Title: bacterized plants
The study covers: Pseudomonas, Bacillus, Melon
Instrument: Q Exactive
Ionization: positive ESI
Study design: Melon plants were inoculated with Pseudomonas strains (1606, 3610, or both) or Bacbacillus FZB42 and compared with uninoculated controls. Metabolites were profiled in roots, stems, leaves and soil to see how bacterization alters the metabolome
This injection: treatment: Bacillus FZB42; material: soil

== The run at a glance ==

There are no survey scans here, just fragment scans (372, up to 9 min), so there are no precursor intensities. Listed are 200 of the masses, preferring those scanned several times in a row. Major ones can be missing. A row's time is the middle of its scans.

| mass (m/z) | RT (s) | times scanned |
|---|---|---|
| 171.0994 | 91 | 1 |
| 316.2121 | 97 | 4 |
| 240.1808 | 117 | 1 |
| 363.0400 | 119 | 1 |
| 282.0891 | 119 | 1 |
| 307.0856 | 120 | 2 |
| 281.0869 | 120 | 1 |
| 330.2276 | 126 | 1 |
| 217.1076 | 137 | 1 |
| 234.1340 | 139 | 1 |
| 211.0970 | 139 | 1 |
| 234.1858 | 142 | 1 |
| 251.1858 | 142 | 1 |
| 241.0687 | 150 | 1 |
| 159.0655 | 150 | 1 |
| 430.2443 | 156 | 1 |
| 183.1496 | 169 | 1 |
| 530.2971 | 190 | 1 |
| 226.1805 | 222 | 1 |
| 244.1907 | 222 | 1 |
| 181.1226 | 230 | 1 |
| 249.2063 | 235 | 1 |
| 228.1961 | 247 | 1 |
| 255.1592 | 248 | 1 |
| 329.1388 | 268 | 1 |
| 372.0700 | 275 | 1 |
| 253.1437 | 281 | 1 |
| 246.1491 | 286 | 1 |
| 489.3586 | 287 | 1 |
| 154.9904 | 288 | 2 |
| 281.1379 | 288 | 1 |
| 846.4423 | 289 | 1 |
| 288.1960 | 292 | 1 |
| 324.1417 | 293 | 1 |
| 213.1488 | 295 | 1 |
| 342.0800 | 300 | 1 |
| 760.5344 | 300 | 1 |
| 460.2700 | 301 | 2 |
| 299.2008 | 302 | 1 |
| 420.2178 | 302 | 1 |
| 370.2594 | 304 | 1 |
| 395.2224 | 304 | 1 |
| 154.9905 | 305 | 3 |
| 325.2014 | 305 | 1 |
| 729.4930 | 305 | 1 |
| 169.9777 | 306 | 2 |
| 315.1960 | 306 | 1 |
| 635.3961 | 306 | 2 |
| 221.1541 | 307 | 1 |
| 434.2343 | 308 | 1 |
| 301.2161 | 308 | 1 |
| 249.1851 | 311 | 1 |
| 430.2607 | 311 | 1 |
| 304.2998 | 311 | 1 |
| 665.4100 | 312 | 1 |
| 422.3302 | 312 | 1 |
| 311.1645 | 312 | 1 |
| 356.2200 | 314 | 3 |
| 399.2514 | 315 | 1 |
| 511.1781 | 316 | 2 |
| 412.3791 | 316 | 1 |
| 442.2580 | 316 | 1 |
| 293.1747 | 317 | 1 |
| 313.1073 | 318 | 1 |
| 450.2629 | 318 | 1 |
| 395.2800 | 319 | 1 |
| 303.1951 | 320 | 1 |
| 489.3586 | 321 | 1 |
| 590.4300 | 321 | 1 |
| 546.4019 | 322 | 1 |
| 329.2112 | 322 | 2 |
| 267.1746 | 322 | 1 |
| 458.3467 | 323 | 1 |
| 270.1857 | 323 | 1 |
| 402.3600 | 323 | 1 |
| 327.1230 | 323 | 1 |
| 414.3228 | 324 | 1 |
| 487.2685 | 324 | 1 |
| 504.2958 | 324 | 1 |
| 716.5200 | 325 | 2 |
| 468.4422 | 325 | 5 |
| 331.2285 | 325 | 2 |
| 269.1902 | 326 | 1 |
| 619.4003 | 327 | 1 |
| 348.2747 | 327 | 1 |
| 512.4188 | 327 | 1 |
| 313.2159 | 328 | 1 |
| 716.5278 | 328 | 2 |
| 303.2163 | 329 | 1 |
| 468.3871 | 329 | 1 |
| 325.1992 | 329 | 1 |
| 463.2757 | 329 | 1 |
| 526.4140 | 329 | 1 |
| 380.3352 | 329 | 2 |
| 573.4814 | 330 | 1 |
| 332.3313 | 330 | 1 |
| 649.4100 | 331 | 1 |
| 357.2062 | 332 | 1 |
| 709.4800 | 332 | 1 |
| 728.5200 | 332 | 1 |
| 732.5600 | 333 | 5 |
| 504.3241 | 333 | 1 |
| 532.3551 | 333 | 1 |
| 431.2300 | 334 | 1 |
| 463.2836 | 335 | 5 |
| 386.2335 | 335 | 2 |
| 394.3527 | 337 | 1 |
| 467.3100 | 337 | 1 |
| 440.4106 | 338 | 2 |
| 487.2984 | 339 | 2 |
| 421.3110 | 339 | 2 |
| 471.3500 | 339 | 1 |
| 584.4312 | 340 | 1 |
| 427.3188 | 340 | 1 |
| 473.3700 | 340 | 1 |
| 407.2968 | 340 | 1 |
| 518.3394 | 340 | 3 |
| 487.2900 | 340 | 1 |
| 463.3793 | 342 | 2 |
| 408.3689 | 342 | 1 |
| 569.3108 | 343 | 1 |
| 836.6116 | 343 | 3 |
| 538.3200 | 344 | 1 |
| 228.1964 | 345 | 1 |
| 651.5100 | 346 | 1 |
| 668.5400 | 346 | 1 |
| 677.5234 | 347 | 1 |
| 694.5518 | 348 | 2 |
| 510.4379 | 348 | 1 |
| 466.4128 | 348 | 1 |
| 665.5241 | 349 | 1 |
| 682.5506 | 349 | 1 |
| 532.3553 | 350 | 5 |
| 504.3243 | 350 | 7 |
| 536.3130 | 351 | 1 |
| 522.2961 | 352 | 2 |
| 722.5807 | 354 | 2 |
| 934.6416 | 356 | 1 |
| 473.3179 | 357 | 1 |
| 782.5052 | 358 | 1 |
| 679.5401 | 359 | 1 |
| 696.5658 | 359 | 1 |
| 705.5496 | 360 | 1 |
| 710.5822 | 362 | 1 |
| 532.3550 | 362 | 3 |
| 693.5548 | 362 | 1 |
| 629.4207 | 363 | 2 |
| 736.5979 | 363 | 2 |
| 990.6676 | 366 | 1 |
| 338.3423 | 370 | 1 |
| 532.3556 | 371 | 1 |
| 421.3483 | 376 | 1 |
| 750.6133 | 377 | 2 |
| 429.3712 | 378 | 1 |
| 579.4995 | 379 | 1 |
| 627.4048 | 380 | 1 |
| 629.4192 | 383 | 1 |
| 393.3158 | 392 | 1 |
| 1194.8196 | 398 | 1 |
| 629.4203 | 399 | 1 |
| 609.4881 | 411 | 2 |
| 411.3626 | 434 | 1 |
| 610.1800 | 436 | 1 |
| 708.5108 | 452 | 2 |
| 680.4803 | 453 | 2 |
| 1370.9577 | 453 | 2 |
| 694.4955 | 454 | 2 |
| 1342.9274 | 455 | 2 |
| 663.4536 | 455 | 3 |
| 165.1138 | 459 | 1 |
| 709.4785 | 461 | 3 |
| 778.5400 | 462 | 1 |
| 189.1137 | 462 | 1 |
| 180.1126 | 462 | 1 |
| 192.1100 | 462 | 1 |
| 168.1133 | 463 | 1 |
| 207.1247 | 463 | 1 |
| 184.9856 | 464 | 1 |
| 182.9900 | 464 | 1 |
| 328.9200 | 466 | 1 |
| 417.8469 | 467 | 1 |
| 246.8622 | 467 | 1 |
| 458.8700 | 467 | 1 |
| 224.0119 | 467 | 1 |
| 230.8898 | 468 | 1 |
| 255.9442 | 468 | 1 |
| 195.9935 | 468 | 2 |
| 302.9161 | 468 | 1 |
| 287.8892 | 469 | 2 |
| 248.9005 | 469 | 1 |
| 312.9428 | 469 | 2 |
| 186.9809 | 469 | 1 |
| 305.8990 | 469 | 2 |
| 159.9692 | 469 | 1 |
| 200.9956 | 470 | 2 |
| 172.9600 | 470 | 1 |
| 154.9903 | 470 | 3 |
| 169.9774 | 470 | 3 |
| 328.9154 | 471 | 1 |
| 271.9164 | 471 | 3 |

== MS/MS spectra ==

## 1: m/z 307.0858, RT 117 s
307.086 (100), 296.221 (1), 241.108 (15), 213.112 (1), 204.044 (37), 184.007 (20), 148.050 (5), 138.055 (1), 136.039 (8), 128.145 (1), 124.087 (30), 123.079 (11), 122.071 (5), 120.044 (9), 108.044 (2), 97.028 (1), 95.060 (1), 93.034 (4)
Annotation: Likely Cc1cc(C)nc(NS(=O)(=O)c2ccc(NC=O)cc2)n1 (C13H14N4O3S, [M+H]+). (p = 0.73).
Peak formulas, by exact mass:
m/z 307.086 C13H15N4O3S+ (precursor)
m/z 241.108 C13H13N4O+ (H2O2S lost)
m/z 204.044 C6H10N3O3S+ (C7H5N lost)
m/z 184.007 C7H6NO3S+ (C6H9N3 lost)
m/z 148.050 C7H6N3O+ (C6H9NO2S lost)
m/z 136.039 C7H6NO2+ (C6H9N3OS lost)
m/z 124.087 C6H10N3+ (C7H5NO3S lost)
m/z 122.071 C6H8N3+ (C7H7NO3S lost)
m/z 120.044 C7H6NO+ (C6H9N3O2S lost)
m/z 108.044 C6H6NO+ (C7H9N3O2S lost)
m/z 93.034 C6H5O+
Ranked candidates for C13H14N4O3S [M+H]+:
Cc1cc(C)nc(NS(=O)(=O)c2ccc(NC=O)cc2)n1 (73%)
none of these (27%)

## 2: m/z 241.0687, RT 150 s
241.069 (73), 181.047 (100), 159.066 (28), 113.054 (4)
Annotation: Likely triacetin, CC(=O)OCC(COC(C)=O)OC(C)=O (C9H14O6, [M+Na]+). (p = 0.74).
Peak formulas, by exact mass:
m/z 241.069 C9H14NaO6+ (precursor)
m/z 181.047 C7H10NaO4+ (C2H4O2 lost)
m/z 159.066 C7H11O4+ (C2H3NaO2 lost)
Ranked candidates for C9H14O6 [M+Na]+:
triacetin, CC(=O)OCC(COC(C)=O)OC(C)=O (74%)
1,1-diacetyloxypropan-2-yl acetate, CC(=O)OC(C)C(OC(C)=O)OC(C)=O (4%)
none of these (22%)

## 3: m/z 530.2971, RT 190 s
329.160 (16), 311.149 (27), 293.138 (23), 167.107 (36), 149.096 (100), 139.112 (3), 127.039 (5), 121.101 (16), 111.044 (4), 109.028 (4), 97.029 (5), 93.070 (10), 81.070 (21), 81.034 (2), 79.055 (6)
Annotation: [M+NH4]+ of Cuniloside (C26H40O10); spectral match. C(C)(C)(O)C1CC=C(C(=O)OC2OC(COC(=O)C3=CCC(C(C)(C)O)CC3)C(O)C(O)C2O)CC1 Isomers are not excluded.
Peak formulas, by exact mass:
m/z 329.160 C16H25O7+
m/z 311.149 C16H23O6+
m/z 293.138 C16H21O5+
m/z 167.107 C10H15O2+
m/z 149.096 C10H13O+
m/z 139.112 C9H15O+
m/z 127.039 C6H7O3+
m/z 121.101 C9H13+
m/z 111.044 C6H7O2+
m/z 109.028 C6H5O2+
m/z 97.029 C5H5O2+
m/z 93.070 C7H9+
m/z 81.070 C6H9+
m/z 81.034 C5H5O+
m/z 79.055 C6H7+

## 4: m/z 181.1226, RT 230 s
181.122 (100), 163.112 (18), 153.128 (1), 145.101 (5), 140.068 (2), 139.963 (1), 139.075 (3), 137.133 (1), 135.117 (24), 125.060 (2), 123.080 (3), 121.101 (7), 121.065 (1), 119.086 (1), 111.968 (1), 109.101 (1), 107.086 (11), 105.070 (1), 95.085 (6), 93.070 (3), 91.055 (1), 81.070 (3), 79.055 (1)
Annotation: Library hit: Dihydroactinidiolide; C11H16O2; [M+H]+; CC1(C)CCCC2(C)OC(=O)C=C12. Stereochemistry is not determined.
Peak formulas, by exact mass:
m/z 181.122 C11H17O2+ (precursor)
m/z 163.112 C11H15O+ (H2O lost)
m/z 153.128 C10H17O+ (CO lost)
m/z 145.101 C11H13+ (2 H2O lost)
m/z 139.075 C8H11O2+ (C3H6 lost)
m/z 137.133 C10H17+ (CO2 lost)
m/z 135.117 C10H15+ (CH2O2 lost)
m/z 125.060 C7H9O2+ (C4H8 lost)
m/z 123.080 C8H11O+ (C3H6O lost)
m/z 121.101 C9H13+ (C2H4O2 lost)
m/z 119.086 C9H11+ (C2H6O2 lost)
m/z 109.101 C8H13+ (C3H4O2 lost)
m/z 107.086 C8H11+ (C3H6O2 lost)
m/z 95.085 C7H11+ (C4H6O2 lost)
m/z 93.070 C7H9+ (C4H8O2 lost)
m/z 81.070 C6H9+ (C5H8O2 lost)

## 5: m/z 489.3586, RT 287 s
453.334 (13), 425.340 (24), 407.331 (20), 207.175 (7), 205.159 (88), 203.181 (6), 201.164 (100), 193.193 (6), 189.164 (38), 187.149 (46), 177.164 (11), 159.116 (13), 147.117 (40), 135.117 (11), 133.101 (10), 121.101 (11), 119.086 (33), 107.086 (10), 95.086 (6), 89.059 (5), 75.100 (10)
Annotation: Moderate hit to euscaphic acid, CC1CCC2(C(=O)O)CCC3(C)C(=CCC4C5(C)CC(O)C(O)C(C)(C)C5CCC43C)C2C1(C)O; C30H48O5 as [M+H]+. The formula is firmer than the structure. Alternative with the same formula: uncaric acid (CC1CCC2(C(=O)O)CCC3(C)C(=CCC4C5(C)CCC(O)C(C)(C)C5C(O)CC43C)C2C1(C)O).
Peak formulas, by exact mass:
m/z 425.340 C29H45O2+ (CH2O2 + H2O lost)
m/z 407.331 C29H43O+
m/z 207.175 C14H23O+
m/z 205.159 C14H21O+
m/z 201.164 C15H21+
m/z 189.164 C14H21+
m/z 187.149 C14H19+
m/z 177.164 C13H21+
m/z 159.116 C12H15+
m/z 147.117 C11H15+
m/z 135.117 C10H15+
m/z 133.101 C10H13+
m/z 121.101 C9H13+
m/z 119.086 C9H11+
m/z 107.086 C8H11+

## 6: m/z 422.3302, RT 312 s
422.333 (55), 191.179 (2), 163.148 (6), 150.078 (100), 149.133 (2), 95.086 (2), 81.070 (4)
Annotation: Putatively Agelasine E (C26H40N5, [M]+): C=C1CCCC(C)(C)C1CCC(C)=CCCC(C)=CCn1c[n+](C)c2ncnc(N)c21 Regioisomers cannot be ruled out by MS2.
Peak formulas, by exact mass:
m/z 422.333 C26H40N5+ (precursor)
m/z 163.148 C12H19+
m/z 150.078 C6H8N5+
m/z 149.133 C11H17+
m/z 95.086 C7H11+
m/z 81.070 C6H9+

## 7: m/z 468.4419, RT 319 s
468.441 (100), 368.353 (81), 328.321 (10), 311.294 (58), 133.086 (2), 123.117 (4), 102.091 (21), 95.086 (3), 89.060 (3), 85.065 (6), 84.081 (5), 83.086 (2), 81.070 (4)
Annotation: [M+H]+ of C29H57NO3; probably CCCCCCCCCCCCCCCCCC(=O)OCCN1C(C)(C)CC(O)CC1(C)C or a near isomer. (p = 0.71).
Peak formulas, by exact mass:
m/z 468.441 C29H58NO3+ (precursor)
m/z 368.353 C23H46NO2+ (C6H12O lost)
m/z 328.321 C20H42NO2+ (C9H16O lost)
m/z 311.294 C20H39O2+ (C9H19NO lost)
m/z 123.117 C9H15+
m/z 102.091 C5H12NO+
m/z 85.065 C5H9O+
m/z 84.081 C5H10N+
m/z 81.070 C6H9+

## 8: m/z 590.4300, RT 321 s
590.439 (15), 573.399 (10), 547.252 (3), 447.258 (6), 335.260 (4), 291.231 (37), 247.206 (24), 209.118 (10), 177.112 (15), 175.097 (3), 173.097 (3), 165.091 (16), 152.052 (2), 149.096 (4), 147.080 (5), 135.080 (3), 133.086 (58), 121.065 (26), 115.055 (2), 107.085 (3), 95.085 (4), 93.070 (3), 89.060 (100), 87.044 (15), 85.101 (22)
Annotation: [M+NH4]+ of C31H56O9; a weak lead is CCCCCCCCCc1ccc(OCCOCCOCCOCCOCCOCCOCCOCCO)cc1 or something close to it. (p = 0.52).
Peak formulas, by exact mass:
m/z 573.399 C31H57O9+ (NH3 lost)
m/z 447.258 C22H39O9+ (C9H21N lost)
m/z 291.231 C19H31O2+
m/z 247.206 C17H27O+
m/z 209.118 C12H17O3+
m/z 165.091 C10H13O2+
m/z 149.096 C10H13O+
m/z 147.080 C10H11O+
m/z 121.065 C8H9O+
m/z 87.044 C4H7O2+
m/z 85.101 C6H13+
Ranked candidates for C31H56O9 [M+NH4]+:
CCCCCCCCCc1ccc(OCCOCCOCCOCCOCCOCCOCCOCCO)cc1 (30%)
CCCCCCC(C)(C)c1ccc(OCCOCCOCCOCCOCCOCCOCCOCCO)cc1 (20%)
none of these (50%)

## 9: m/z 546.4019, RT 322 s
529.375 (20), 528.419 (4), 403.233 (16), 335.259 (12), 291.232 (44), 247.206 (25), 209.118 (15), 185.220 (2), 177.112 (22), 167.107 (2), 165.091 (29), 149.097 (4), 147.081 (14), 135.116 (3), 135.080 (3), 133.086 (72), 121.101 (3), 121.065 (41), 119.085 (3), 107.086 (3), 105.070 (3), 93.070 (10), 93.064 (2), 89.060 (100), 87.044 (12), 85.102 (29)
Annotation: [M+NH4]+ of C29H52O8; a weak lead is CCCCCCCCCc1ccc(OCCOCCOCCOCCOCCOCCOCCO)cc1 or something close to it. (p = 0.52).
Peak formulas, by exact mass:
m/z 529.375 C29H53O8+ (NH3 lost)
m/z 403.233 C20H35O8+ (C9H21N lost)
m/z 291.232 C19H31O2+
m/z 247.206 C17H27O+
m/z 209.118 C12H17O3+
m/z 165.091 C10H13O2+
m/z 147.081 C10H11O+
m/z 121.065 C8H9O+
m/z 93.070 C7H9+
m/z 87.044 C4H7O2+
m/z 85.102 C6H13+
Ranked candidates for C29H52O8 [M+NH4]+:
CCCCCCCCCc1ccc(OCCOCCOCCOCCOCCOCCOCCO)cc1 (22%)
CCCCCCC(C)(C)c1ccc(OCCOCCOCCOCCOCCOCCOCCO)cc1 (18%)
none of these (60%)

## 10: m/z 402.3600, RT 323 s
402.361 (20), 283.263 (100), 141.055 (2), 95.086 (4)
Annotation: [M]+ of C23H48NO4; a weak lead is 2-hexadecanoyloxyethyl-bis(2-hydroxyethyl)-methylazanium, CCCCCCCCCCCCCCCC(=O)OCC[N+](C)(CCO)CCO or something close to it. (p = 0.68).
Peak formulas, by exact mass:
m/z 402.361 C23H48NO4+ (precursor)
m/z 283.263 C18H35O2+ (C5H13NO2 lost)

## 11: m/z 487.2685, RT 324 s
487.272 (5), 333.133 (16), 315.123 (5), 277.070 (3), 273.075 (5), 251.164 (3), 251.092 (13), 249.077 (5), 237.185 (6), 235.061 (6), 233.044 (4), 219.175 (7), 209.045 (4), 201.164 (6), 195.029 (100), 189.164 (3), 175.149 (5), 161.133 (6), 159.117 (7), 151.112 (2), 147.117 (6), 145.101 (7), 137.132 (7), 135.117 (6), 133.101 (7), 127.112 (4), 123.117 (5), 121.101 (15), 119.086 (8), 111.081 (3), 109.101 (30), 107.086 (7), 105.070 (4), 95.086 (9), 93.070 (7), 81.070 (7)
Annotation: [M+H]+ of C28H38O7; a weak lead is Macrocarpal N, CC(=O)CCC1C(C2C(=O)CCC2(C)C(CC(C)C)c2c(O)c(C=O)c(O)c(C=O)c2O)C1(C)C or something close to it. (p = 0.50). Class: Prenol lipids.
Peak formulas, by exact mass:
m/z 487.272 C28H39O7+ (precursor)
m/z 333.133 C18H21O6+ (C10H18O lost)
m/z 315.123 C18H19O5+ (C10H20O2 lost)
m/z 273.075 C15H13O5+
m/z 251.092 C13H15O5+
m/z 249.077 C13H13O5+
m/z 237.185 C15H25O2+
m/z 235.061 C12H11O5+
m/z 233.044 C12H9O5+
m/z 219.175 C15H23O+
m/z 201.164 C15H21+
m/z 195.029 C9H7O5+
m/z 175.149 C13H19+
m/z 161.133 C12H17+
m/z 159.117 C12H15+
m/z 147.117 C11H15+
m/z 145.101 C11H13+
m/z 137.132 C10H17+
m/z 135.117 C10H15+
m/z 133.101 C10H13+
m/z 127.112 C8H15O+
m/z 123.117 C9H15+
m/z 121.101 C9H13+
m/z 119.086 C9H11+
m/z 109.101 C8H13+
m/z 107.086 C8H11+
m/z 105.070 C8H9+
m/z 95.086 C7H11+
m/z 93.070 C7H9+
m/z 81.070 C6H9+
Ranked candidates for C28H38O7 [M+H]+:
Macrocarpal N, CC(=O)CCC1C(C2C(=O)CCC2(C)C(CC(C)C)c2c(O)c(C=O)c(O)c(C=O)c2O)C1(C)C (27%)
none of these (73%)

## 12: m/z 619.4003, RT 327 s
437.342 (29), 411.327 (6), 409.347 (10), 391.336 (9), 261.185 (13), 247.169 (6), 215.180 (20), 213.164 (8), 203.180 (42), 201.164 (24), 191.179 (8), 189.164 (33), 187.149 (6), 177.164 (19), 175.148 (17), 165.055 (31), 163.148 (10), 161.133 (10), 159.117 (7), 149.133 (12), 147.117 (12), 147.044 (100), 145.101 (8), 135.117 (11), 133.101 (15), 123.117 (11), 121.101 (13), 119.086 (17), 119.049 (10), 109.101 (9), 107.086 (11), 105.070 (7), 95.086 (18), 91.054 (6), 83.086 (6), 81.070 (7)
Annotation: [M+H]+ of C39H54O6; a weak lead is 3-O-cis-Coumaroylmaslinic acid, CC1(C)CCC2(C(=O)O)CCC3(C)C(=CCC4C5(C)CC(O)C(OC(=O)C=Cc6ccc(O)cc6)C(C)(C)C5CCC43C)C2C1 or something close to it. (p = 0.52).
Peak formulas, by exact mass:
m/z 437.342 C30H45O2+ (C9H10O4 lost)
m/z 411.327 C28H43O2+
m/z 409.347 C29H45O+
m/z 391.336 C29H43+
m/z 261.185 C17H25O2+
m/z 247.169 C16H23O2+
m/z 215.180 C16H23+
m/z 213.164 C16H21+
m/z 203.180 C15H23+
m/z 201.164 C15H21+
m/z 191.179 C14H23+
m/z 189.164 C14H21+
m/z 187.149 C14H19+
m/z 177.164 C13H21+
m/z 175.148 C13H19+
m/z 165.055 C9H9O3+
m/z 163.148 C12H19+
m/z 161.133 C12H17+
m/z 159.117 C12H15+
m/z 149.133 C11H17+
m/z 147.117 C11H15+
m/z 147.044 C9H7O2+
m/z 145.101 C11H13+
m/z 135.117 C10H15+
m/z 133.101 C10H13+
m/z 123.117 C9H15+
m/z 121.101 C9H13+
m/z 119.086 C9H11+
m/z 119.049 C8H7O+
m/z 109.101 C8H13+
m/z 107.086 C8H11+
m/z 105.070 C8H9+
m/z 95.086 C7H11+
m/z 91.054 C7H7+
m/z 83.086 C6H11+
m/z 81.070 C6H9+
Ranked candidates for C39H54O6 [M+H]+:
3-O-cis-Coumaroylmaslinic acid, CC1(C)CCC2(C(=O)O)CCC3(C)C(=CCC4C5(C)CC(O)C(OC(=O)C=Cc6ccc(O)cc6)C(C)(C)C5CCC43C)C2C1 (17%)
CC1CCC2(C(=O)O)CCC3(C)C(=CCC4C5(C)CC(O)C(OC(=O)C=Cc6ccc(O)cc6)C(C)(C)C5CCC43C)C2C1C (9%)
none of these (74%)

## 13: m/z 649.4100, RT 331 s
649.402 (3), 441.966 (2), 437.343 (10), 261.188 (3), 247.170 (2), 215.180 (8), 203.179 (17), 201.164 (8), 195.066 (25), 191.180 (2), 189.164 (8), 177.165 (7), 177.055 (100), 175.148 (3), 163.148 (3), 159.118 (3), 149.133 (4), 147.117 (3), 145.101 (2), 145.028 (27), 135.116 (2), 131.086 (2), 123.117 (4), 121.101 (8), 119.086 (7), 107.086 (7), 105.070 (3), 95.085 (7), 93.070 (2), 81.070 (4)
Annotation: [M+H]+ of C40H56O7; a weak lead is Eucalyptolic acid, COc1cc(C=CC(=O)OC2C(O)CC3(C)C(CCC4(C)C3CC=C3C5CC(C)(C)CCC5(C(=O)O)CCC34C)C2(C)C)ccc1O or something close to it. (p = 0.52).
Peak formulas, by exact mass:
m/z 437.343 C30H45O2+
m/z 215.180 C16H23+
m/z 203.179 C15H23+
m/z 201.164 C15H21+
m/z 195.066 C10H11O4+
m/z 189.164 C14H21+
m/z 177.165 C13H21+
m/z 177.055 C10H9O3+
m/z 145.028 C9H5O2+
m/z 123.117 C9H15+
m/z 121.101 C9H13+
m/z 119.086 C9H11+
m/z 107.086 C8H11+
m/z 95.085 C7H11+

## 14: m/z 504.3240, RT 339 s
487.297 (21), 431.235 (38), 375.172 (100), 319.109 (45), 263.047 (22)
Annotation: [M+NH4]+ of C29H43O4P; best candidate, uncertain: CC(C)(C)c1cc2c(c(C(C)(C)C)c1)OP(=O)(O)Oc1c(cc(C(C)(C)C)cc1C(C)(C)C)C2. (p = 0.63).
Peak formulas, by exact mass:
m/z 487.297 C29H44O4P+ (NH3 lost)
m/z 431.235 C25H36O4P+ (C4H11N lost)
m/z 375.172 C21H28O4P+ (C8H19N lost)
m/z 319.109 C17H20O4P+ (C12H27N lost)
m/z 263.047 C13H12O4P+
Ranked candidates for C29H43O4P [M+NH4]+:
CC(C)(C)c1cc2c(c(C(C)(C)C)c1)OP(=O)(O)Oc1c(cc(C(C)(C)C)cc1C(C)(C)C)C2 (63%)
none of these (37%)

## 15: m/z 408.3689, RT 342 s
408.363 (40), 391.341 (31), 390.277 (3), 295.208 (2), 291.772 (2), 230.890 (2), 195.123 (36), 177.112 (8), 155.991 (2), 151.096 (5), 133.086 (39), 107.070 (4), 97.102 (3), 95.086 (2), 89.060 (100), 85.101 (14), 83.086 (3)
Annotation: [M+NH4]+ of C22H46O5; a weak lead is 2-[2-[2-(2-tetradecoxyethoxy)ethoxy]ethoxy]ethanol, CCCCCCCCCCCCCCOCCOCCOCCOCCO or something close to it. (p = 0.68).
Peak formulas, by exact mass:
m/z 391.341 C22H47O5+ (NH3 lost)
m/z 195.123 C8H19O5+
m/z 151.096 C6H15O4+
m/z 85.101 C6H13+

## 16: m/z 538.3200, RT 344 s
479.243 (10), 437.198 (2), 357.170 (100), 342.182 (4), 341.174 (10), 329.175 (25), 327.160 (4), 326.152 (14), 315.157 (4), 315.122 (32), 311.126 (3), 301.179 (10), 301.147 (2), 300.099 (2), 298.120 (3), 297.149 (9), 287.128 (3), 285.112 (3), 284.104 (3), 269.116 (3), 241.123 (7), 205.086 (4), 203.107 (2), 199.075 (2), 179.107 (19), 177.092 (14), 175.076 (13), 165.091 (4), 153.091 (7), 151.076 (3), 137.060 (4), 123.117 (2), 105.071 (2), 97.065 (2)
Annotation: [M+NH4]+ of C32H40O6; a weak lead is COc1cc(C(C)C)c(Oc2c(C)c(OC)cc(C(C)C)c2OC2=C(C)C(=O)C=C(C(C)C)C2=O)cc1C or something close to it. (p = 0.51).
Peak formulas, by exact mass:
m/z 479.243 C29H35O6+ (C3H9N lost)
m/z 357.170 C21H25O5+ (C11H19NO lost)
m/z 341.174 C21H25O4+ (C11H19NO2 lost)
m/z 329.175 C20H25O4+
m/z 327.160 C20H23O4+
m/z 326.152 C20H22O4+•
m/z 315.122 C18H19O5+
m/z 301.179 C19H25O3+
m/z 297.149 C19H21O3+
m/z 241.123 C16H17O2+
m/z 179.107 C11H15O2+
m/z 177.092 C11H13O2+
m/z 175.076 C11H11O2+
m/z 153.091 C9H13O2+
Ranked candidates for C32H40O6 [M+NH4]+:
COc1cc(C(C)C)c(Oc2c(C)c(OC)cc(C(C)C)c2OC2=C(C)C(=O)C=C(C(C)C)C2=O)cc1C (40%)
none of these (60%)

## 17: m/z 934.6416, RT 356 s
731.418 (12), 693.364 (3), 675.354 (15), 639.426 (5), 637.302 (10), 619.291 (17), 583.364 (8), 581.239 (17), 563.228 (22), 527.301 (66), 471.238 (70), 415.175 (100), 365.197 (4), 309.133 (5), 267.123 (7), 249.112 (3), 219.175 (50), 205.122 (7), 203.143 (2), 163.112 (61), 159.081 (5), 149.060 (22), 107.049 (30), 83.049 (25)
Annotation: Likely CC(C)(C)c1cc(CCC(=O)OCC(CO)(COC(=O)CCc2cc(C(C)(C)C)c(O)c(C(C)(C)C)c2)COC(=O)CCc2cc(C(C)(C)C)c(O)c(C(C)(C)C)c2)cc(C(C)(C)C)c1O (C56H84O10, [M+NH4]+). (p = 0.75).
Peak formulas, by exact mass:
m/z 639.426 C39H59O7+
m/z 637.302 C36H45O10+
m/z 583.364 C35H51O7+
m/z 581.239 C32H37O10+
m/z 527.301 C31H43O7+
m/z 471.238 C27H35O7+
m/z 415.175 C23H27O7+
m/z 365.197 C20H29O6+
m/z 309.133 C16H21O6+
m/z 267.123 C14H19O5+
m/z 219.175 C15H23O+
m/z 205.122 C13H17O2+
m/z 163.112 C11H15O+
m/z 159.081 C11H11O+
m/z 149.060 C9H9O2+
m/z 107.049 C7H7O+ hydroxybenzyl
m/z 83.049 C5H7O+
Ranked candidates for C56H84O10 [M+NH4]+:
CC(C)(C)c1cc(CCC(=O)OCC(CO)(COC(=O)CCc2cc(C(C)(C)C)c(O)c(C(C)(C)C)c2)COC(=O)CCc2cc(C(C)(C)C)c(O)c(C(C)(C)C)c2)cc(C(C)(C)C)c1O (75%)
none of these (25%)

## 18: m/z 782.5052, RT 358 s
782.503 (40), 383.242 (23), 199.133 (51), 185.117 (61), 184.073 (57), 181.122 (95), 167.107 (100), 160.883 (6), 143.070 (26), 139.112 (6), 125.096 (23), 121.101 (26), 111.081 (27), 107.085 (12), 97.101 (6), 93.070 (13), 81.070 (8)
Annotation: Tentative: Dinactin (C42H68O12, [M+NH4]+), CCC1CC2CCC(O2)C(C)C(=O)OC(C)CC2CCC(O2)C(C)C(=O)OC(CC)CC2CCC(O2)C(C)C(=O)OC(C)CC2CCC(O2)C(C)C(=O)O1, or a close isomer.
Peak formulas, by exact mass:
m/z 782.503 C42H72NO12+ (precursor)
m/z 383.242 C21H35O6+
m/z 199.133 C11H19O3+
m/z 185.117 C10H17O3+
m/z 181.122 C11H17O2+
m/z 167.107 C10H15O2+
m/z 143.070 C7H11O3+
m/z 125.096 C8H13O+
m/z 121.101 C9H13+
m/z 111.081 C7H11O+
m/z 93.070 C7H9+

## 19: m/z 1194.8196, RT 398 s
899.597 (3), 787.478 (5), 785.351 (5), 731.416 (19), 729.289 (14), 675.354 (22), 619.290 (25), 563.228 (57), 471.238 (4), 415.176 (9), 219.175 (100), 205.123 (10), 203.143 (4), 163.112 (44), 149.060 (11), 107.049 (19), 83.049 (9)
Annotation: Likely Antioxidant 1010, CC(C)(C)c1cc(CCC(=O)OCC(COC(=O)CCc2cc(C(C)(C)C)c(O)c(C(C)(C)C)c2)(COC(=O)CCc2cc(C(C)(C)C)c(O)c(C(C)(C)C)c2)COC(=O)CCc2cc(C(C)(C)C)c(O)c(C(C)(C)C)c2)cc(C(C)(C)C)c1O (C73H108O12, [M+NH4]+). (p = 0.85).
Peak formulas, by exact mass:
m/z 787.478 C48H67O9+
m/z 785.351 C45H53O12+
m/z 731.416 C44H59O9+
m/z 729.289 C41H45O12+
m/z 675.354 C40H51O9+
m/z 415.176 C23H27O7+
m/z 219.175 C15H23O+
m/z 205.123 C13H17O2+
m/z 163.112 C11H15O+
m/z 149.060 C9H9O2+
m/z 107.049 C7H7O+ hydroxybenzyl
m/z 83.049 C5H7O+
Ranked candidates for C73H108O12 [M+NH4]+:
Antioxidant 1010, CC(C)(C)c1cc(CCC(=O)OCC(COC(=O)CCc2cc(C(C)(C)C)c(O)c(C(C)(C)C)c2)(COC(=O)CCc2cc(C(C)(C)C)c(O)c(C(C)(C)C)c2)COC(=O)CCc2cc(C(C)(C)C)c(O)c(C(C)(C)C)c2)cc(C(C)(C)C)c1O (85%)
none of these (15%)

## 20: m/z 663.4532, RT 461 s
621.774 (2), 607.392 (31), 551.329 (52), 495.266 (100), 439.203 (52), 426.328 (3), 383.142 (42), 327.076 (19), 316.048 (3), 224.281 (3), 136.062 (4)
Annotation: [M+H]+ of Tris(2,4-di-tert-butylphenyl)phosphate (C42H63O4P); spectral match. C(C)(C)(C)c1cc(C(C)(C)C)ccc1OP(=O)(Oc1ccc(C(C)(C)C)cc1C(C)(C)C)Oc1ccc(C(C)(C)C)cc1C(C)(C)C Isomers are not excluded.
Peak formulas, by exact mass:
m/z 607.392 C38H56O4P+ (C4H8 lost)
m/z 551.329 C34H48O4P+ (C8H16 lost)
m/z 495.266 C30H40O4P+ (C12H24 lost)
m/z 439.203 C26H32O4P+
m/z 383.142 C22H24O4P+

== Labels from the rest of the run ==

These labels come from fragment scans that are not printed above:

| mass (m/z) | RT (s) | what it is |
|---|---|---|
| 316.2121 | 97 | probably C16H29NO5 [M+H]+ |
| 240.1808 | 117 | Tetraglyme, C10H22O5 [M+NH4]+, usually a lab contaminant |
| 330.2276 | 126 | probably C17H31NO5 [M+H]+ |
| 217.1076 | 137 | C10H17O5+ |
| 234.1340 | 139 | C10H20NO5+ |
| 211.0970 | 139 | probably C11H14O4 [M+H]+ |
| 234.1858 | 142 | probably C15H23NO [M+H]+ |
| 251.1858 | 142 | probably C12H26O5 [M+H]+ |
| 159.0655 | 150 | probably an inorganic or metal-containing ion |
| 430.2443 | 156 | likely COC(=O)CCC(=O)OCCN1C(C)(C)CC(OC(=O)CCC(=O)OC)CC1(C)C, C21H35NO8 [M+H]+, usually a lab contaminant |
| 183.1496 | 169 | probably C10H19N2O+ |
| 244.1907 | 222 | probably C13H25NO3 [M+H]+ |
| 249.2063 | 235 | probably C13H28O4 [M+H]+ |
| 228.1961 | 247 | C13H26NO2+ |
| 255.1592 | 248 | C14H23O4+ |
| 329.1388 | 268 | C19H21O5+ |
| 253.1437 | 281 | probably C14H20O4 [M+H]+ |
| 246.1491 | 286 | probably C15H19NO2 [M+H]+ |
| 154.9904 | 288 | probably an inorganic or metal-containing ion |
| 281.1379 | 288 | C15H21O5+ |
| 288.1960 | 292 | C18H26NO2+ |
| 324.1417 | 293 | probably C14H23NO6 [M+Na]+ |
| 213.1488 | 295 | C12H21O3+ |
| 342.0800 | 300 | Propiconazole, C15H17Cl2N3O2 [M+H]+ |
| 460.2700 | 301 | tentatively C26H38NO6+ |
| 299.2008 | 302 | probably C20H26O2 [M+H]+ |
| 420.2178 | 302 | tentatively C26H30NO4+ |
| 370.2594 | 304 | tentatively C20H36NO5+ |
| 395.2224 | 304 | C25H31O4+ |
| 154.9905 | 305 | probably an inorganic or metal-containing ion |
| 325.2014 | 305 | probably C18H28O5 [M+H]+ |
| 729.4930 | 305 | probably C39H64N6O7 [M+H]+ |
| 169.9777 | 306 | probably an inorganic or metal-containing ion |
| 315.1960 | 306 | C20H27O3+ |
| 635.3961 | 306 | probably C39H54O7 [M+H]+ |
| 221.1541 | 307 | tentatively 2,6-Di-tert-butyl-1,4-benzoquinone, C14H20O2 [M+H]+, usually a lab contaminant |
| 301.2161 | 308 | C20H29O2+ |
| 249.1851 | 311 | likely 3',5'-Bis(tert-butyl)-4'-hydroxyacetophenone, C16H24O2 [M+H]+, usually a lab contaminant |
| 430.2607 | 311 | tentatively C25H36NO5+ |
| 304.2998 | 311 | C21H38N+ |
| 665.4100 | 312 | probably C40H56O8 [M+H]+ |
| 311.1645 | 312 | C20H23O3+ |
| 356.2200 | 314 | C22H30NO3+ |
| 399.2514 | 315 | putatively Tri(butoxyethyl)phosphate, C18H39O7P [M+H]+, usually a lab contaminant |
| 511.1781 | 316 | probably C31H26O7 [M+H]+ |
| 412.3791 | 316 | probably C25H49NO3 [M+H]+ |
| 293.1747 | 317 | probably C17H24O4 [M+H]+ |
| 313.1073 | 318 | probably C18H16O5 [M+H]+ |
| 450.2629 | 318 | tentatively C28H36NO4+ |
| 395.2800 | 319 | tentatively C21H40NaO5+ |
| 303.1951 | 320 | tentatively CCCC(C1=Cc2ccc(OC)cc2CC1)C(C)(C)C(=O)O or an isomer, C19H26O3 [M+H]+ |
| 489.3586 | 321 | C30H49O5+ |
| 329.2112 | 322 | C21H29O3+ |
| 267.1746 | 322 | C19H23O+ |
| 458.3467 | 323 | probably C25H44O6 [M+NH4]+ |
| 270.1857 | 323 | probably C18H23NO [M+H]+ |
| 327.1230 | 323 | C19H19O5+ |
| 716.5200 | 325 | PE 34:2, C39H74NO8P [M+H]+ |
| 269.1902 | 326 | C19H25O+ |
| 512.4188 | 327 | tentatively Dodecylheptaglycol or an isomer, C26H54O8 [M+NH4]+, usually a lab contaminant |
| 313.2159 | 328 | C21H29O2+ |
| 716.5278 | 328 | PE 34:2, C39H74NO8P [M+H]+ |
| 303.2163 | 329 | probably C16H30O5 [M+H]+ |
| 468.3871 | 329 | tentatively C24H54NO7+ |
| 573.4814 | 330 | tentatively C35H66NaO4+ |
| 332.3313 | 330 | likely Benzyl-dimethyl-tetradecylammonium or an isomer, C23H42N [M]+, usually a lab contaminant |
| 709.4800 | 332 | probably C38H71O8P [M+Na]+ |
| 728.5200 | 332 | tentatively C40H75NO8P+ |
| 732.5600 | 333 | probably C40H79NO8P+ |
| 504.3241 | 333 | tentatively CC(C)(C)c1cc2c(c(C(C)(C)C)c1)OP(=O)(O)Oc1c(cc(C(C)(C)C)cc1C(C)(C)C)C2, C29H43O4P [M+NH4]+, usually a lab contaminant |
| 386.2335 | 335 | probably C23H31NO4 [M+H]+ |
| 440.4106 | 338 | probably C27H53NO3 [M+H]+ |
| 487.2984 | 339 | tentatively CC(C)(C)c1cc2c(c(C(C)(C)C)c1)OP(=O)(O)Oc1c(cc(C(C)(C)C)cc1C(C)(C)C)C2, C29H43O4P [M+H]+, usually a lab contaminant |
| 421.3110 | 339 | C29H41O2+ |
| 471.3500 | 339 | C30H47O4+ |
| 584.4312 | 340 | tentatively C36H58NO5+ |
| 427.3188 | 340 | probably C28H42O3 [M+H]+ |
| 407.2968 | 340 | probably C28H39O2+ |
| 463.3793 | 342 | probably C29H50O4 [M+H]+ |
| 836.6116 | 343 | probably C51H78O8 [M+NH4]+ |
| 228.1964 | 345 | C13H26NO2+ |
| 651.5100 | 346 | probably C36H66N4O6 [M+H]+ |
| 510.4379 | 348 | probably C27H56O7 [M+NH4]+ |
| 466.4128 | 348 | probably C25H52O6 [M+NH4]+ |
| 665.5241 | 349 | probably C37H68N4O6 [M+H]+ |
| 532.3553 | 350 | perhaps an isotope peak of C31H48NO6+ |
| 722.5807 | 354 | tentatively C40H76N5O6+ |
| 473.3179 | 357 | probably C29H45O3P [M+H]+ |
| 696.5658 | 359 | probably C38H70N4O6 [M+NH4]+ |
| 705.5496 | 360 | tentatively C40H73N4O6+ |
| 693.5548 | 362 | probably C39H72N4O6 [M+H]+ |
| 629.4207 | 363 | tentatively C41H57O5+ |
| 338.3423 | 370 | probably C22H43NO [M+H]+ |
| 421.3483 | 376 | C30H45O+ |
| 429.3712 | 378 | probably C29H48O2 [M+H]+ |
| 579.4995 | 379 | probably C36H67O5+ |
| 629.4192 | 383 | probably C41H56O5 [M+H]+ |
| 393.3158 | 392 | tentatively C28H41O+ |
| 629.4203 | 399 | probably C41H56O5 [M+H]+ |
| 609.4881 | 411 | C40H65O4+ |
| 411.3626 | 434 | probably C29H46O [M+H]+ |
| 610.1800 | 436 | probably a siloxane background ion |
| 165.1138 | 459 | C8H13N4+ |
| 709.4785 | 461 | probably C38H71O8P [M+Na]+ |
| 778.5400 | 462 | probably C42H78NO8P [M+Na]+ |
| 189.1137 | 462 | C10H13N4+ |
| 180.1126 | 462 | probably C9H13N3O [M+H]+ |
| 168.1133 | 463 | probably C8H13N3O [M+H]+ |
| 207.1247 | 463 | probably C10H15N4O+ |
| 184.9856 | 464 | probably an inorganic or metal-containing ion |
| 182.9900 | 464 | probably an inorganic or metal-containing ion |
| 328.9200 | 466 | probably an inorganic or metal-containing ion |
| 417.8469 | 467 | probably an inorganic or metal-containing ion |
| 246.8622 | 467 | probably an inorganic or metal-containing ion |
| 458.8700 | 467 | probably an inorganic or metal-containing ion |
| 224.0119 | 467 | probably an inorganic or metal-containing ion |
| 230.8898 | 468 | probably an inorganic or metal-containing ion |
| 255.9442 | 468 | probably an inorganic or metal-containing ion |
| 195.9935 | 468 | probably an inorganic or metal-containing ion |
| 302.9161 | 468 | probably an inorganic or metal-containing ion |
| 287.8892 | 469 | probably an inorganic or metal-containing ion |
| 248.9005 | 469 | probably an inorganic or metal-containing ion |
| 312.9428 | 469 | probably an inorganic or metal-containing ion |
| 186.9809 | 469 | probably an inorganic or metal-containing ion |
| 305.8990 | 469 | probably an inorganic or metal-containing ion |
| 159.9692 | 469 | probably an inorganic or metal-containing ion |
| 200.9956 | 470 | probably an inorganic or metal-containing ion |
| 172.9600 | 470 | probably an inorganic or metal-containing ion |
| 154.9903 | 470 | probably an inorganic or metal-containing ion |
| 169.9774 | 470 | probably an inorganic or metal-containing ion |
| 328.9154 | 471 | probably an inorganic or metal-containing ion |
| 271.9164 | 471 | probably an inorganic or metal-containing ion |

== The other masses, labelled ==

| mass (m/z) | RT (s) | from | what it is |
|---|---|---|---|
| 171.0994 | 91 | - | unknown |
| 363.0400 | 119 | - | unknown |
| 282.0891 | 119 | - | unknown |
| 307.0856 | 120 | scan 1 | likely Cc1cc(C)nc(NS(=O)(=O)c2ccc(NC=O)cc2)n1, C13H14N4O3S [M+H]+ |
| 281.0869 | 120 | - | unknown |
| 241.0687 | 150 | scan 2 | likely triacetin, C9H14O6 [M+Na]+ |
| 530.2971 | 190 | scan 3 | putatively Cuniloside or an isomer, C26H40O10 [M+NH4]+ |
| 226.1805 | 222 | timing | probably [M+H-H2O]+ of the molecule that gives 244.1907 (C13H25NO3) |
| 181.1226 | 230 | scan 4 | putatively Dihydroactinidiolide, C11H16O2 [M+H]+ |
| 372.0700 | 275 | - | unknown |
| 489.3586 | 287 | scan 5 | tentatively euscaphic acid or an isomer, C30H48O5 [M+H]+ |
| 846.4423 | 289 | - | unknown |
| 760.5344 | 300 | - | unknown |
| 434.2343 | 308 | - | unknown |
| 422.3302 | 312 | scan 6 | putatively Agelasine E, C26H40N5 [M]+ |
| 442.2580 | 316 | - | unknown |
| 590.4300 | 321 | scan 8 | tentatively CCCCCCCCCc1ccc(OCCOCCOCCOCCOCCOCCOCCOCCO)cc1 or an isomer, C31H56O9 [M+NH4]+, usually a lab contaminant |
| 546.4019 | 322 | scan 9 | tentatively CCCCCCCCCc1ccc(OCCOCCOCCOCCOCCOCCOCCO)cc1 or an isomer, C29H52O8 [M+NH4]+, usually a lab contaminant |
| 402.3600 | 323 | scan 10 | tentatively 2-hexadecanoyloxyethyl-bis(2-hydroxyethyl)-methylazanium or an isomer, C23H48NO4 [M]+, usually a lab contaminant |
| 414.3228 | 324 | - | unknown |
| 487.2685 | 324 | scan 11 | tentatively Macrocarpal N or an isomer, C28H38O7 [M+H]+ |
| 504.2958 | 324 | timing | probably [M+NH4]+ of the molecule that gives 487.2685 (tentatively Macrocarpal N or an isomer) |
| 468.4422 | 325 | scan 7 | likely CCCCCCCCCCCCCCCCCC(=O)OCCN1C(C)(C)CC(O)CC1(C)C or an isomer, C29H57NO3 [M+H]+, usually a lab contaminant |
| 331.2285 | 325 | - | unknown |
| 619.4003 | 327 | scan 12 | tentatively 3-O-cis-Coumaroylmaslinic acid or an isomer, C39H54O6 [M+H]+ |
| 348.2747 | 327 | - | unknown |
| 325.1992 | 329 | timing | probably [M+Na]+ of the molecule that gives 303.2163 (C16H30O5) |
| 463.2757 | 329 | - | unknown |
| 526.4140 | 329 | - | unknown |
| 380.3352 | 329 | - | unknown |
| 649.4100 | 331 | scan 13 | tentatively Eucalyptolic acid or an isomer, C40H56O7 [M+H]+ |
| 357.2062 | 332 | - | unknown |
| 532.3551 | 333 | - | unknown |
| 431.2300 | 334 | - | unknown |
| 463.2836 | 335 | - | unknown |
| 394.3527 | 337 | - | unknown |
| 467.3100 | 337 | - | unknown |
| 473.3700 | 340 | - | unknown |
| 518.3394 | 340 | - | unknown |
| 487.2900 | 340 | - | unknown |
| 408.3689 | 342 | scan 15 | tentatively 2-[2-[2-(2-tetradecoxyethoxy)ethoxy]ethoxy]ethanol or an isomer, C22H46O5 [M+NH4]+, usually a lab contaminant |
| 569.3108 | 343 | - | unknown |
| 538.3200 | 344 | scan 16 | tentatively COc1cc(C(C)C)c(Oc2c(C)c(OC)cc(C(C)C)c2OC2=C(C)C(=O)C=C(C(C)C)C2=O)cc1C or an isomer, C32H40O6 [M+NH4]+ |
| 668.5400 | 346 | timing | probably [M+NH4]+ of the molecule that gives 651.5100 (C36H66N4O6) |
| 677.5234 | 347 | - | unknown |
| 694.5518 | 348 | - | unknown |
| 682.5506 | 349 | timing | probably [M+NH4]+ of the molecule that gives 665.5241 (C37H68N4O6) |
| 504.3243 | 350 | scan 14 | tentatively CC(C)(C)c1cc2c(c(C(C)(C)C)c1)OP(=O)(O)Oc1c(cc(C(C)(C)C)cc1C(C)(C)C)C2, C29H43O4P [M+NH4]+, usually a lab contaminant |
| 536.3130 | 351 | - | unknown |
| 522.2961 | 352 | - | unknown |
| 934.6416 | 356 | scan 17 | likely CC(C)(C)c1cc(CCC(=O)OCC(CO)(COC(=O)CCc2cc(C(C)(C)C)c(O)c(C(C)(C)C)c2)COC(=O)CCc2cc(C(C)(C)C)c(O)c(C(C)(C)C)c2)cc(C(C)(C)C)c1O, C56H84O10 [M+NH4]+, usually a lab contaminant |
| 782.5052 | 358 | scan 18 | tentatively Dinactin or an isomer, C42H68O12 [M+NH4]+ |
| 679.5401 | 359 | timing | probably [M+H]+ of the molecule that gives 696.5658 (C38H70N4O6) |
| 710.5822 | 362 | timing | probably [M+NH4]+ of the molecule that gives 693.5548 (C39H72N4O6) |
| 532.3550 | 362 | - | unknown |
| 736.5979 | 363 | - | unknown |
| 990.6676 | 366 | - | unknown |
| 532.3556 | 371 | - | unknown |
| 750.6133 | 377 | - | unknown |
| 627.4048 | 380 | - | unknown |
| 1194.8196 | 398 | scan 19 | likely Antioxidant 1010, C73H108O12 [M+NH4]+, usually a lab contaminant |
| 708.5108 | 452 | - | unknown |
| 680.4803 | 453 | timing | probably [M+NH4]+ of the molecule that gives 663.4536 (putatively Tris(2,4-di-tert-butylphenyl)phosphate), usually a lab contaminant |
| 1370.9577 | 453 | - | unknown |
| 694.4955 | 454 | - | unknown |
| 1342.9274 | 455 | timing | probably [2M+NH4]+ of the molecule that gives 663.4536 (putatively Tris(2,4-di-tert-butylphenyl)phosphate), usually a lab contaminant |
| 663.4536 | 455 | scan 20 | putatively Tris(2,4-di-tert-butylphenyl)phosphate, C42H63O4P [M+H]+, usually a lab contaminant |
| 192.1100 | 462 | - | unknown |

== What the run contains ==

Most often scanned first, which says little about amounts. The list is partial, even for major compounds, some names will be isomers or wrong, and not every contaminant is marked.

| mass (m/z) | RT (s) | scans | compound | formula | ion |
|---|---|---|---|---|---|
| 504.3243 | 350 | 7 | tentatively CC(C)(C)c1cc2c(c(C(C)(C)C)c1)OP(=O)(O)Oc1c(cc(C(C)(C)C)cc1C(C)(C)C)C2, usually a lab contaminant | C29H43O4P | [M+NH4]+ |
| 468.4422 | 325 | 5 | likely CCCCCCCCCCCCCCCCCC(=O)OCCN1C(C)(C)CC(O)CC1(C)C or an isomer, usually a lab contaminant | C29H57NO3 | [M+H]+ |
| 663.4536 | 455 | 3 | putatively Tris(2,4-di-tert-butylphenyl)phosphate, usually a lab contaminant | C42H63O4P | [M+H]+ |
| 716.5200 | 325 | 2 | PE 34:2 | C39H74NO8P | [M+H]+ |
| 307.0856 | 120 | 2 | likely Cc1cc(C)nc(NS(=O)(=O)c2ccc(NC=O)cc2)n1 | C13H14N4O3S | [M+H]+ |
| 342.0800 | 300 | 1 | Propiconazole | C15H17Cl2N3O2 | [M+H]+ |
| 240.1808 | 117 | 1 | Tetraglyme, usually a lab contaminant | C10H22O5 | [M+NH4]+ |
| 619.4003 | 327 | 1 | tentatively 3-O-cis-Coumaroylmaslinic acid or an isomer | C39H54O6 | [M+H]+ |
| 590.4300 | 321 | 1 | tentatively CCCCCCCCCc1ccc(OCCOCCOCCOCCOCCOCCOCCOCCO)cc1 or an isomer, usually a lab contaminant | C31H56O9 | [M+NH4]+ |
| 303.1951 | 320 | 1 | tentatively CCCC(C1=Cc2ccc(OC)cc2CC1)C(C)(C)C(=O)O or an isomer | C19H26O3 | [M+H]+ |
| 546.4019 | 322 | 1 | tentatively CCCCCCCCCc1ccc(OCCOCCOCCOCCOCCOCCOCCO)cc1 or an isomer, usually a lab contaminant | C29H52O8 | [M+NH4]+ |
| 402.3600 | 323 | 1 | tentatively 2-hexadecanoyloxyethyl-bis(2-hydroxyethyl)-methylazanium or an isomer, usually a lab contaminant | C23H48NO4 | [M]+ |
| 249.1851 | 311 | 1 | likely 3',5'-Bis(tert-butyl)-4'-hydroxyacetophenone, usually a lab contaminant | C16H24O2 | [M+H]+ |
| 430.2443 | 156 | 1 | likely COC(=O)CCC(=O)OCCN1C(C)(C)CC(OC(=O)CCC(=O)OC)CC1(C)C, usually a lab contaminant | C21H35NO8 | [M+H]+ |
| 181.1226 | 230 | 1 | putatively Dihydroactinidiolide | C11H16O2 | [M+H]+ |
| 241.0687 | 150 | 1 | likely triacetin | C9H14O6 | [M+Na]+ |
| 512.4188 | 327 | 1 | tentatively Dodecylheptaglycol or an isomer, usually a lab contaminant | C26H54O8 | [M+NH4]+ |
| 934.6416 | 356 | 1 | likely CC(C)(C)c1cc(CCC(=O)OCC(CO)(COC(=O)CCc2cc(C(C)(C)C)c(O)c(C(C)(C)C)c2)COC(=O)CCc2cc(C(C)(C)C)c(O)c(C(C)(C)C)c2)cc(C(C)(C)C)c1O, usually a lab contaminant | C56H84O10 | [M+NH4]+ |
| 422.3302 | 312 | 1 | putatively Agelasine E | C26H40N5 | [M]+ |
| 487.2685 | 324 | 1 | tentatively Macrocarpal N or an isomer | C28H38O7 | [M+H]+ |
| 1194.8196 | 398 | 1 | likely Antioxidant 1010, usually a lab contaminant | C73H108O12 | [M+NH4]+ |
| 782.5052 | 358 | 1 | tentatively Dinactin or an isomer | C42H68O12 | [M+NH4]+ |
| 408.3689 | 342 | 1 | tentatively 2-[2-[2-(2-tetradecoxyethoxy)ethoxy]ethoxy]ethanol or an isomer, usually a lab contaminant | C22H46O5 | [M+NH4]+ |
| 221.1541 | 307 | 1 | tentatively 2,6-Di-tert-butyl-1,4-benzoquinone, usually a lab contaminant | C14H20O2 | [M+H]+ |
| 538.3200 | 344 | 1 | tentatively COc1cc(C(C)C)c(Oc2c(C)c(OC)cc(C(C)C)c2OC2=C(C)C(=O)C=C(C(C)C)C2=O)cc1C or an isomer | C32H40O6 | [M+NH4]+ |
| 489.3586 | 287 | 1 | tentatively euscaphic acid or an isomer | C30H48O5 | [M+H]+ |
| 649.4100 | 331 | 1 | tentatively Eucalyptolic acid or an isomer | C40H56O7 | [M+H]+ |
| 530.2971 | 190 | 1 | putatively Cuniloside or an isomer | C26H40O10 | [M+NH4]+ |
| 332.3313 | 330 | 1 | likely Benzyl-dimethyl-tetradecylammonium or an isomer, usually a lab contaminant | C23H42N | [M]+ |
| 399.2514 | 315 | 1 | putatively Tri(butoxyethyl)phosphate, usually a lab contaminant | C18H39O7P | [M+H]+ |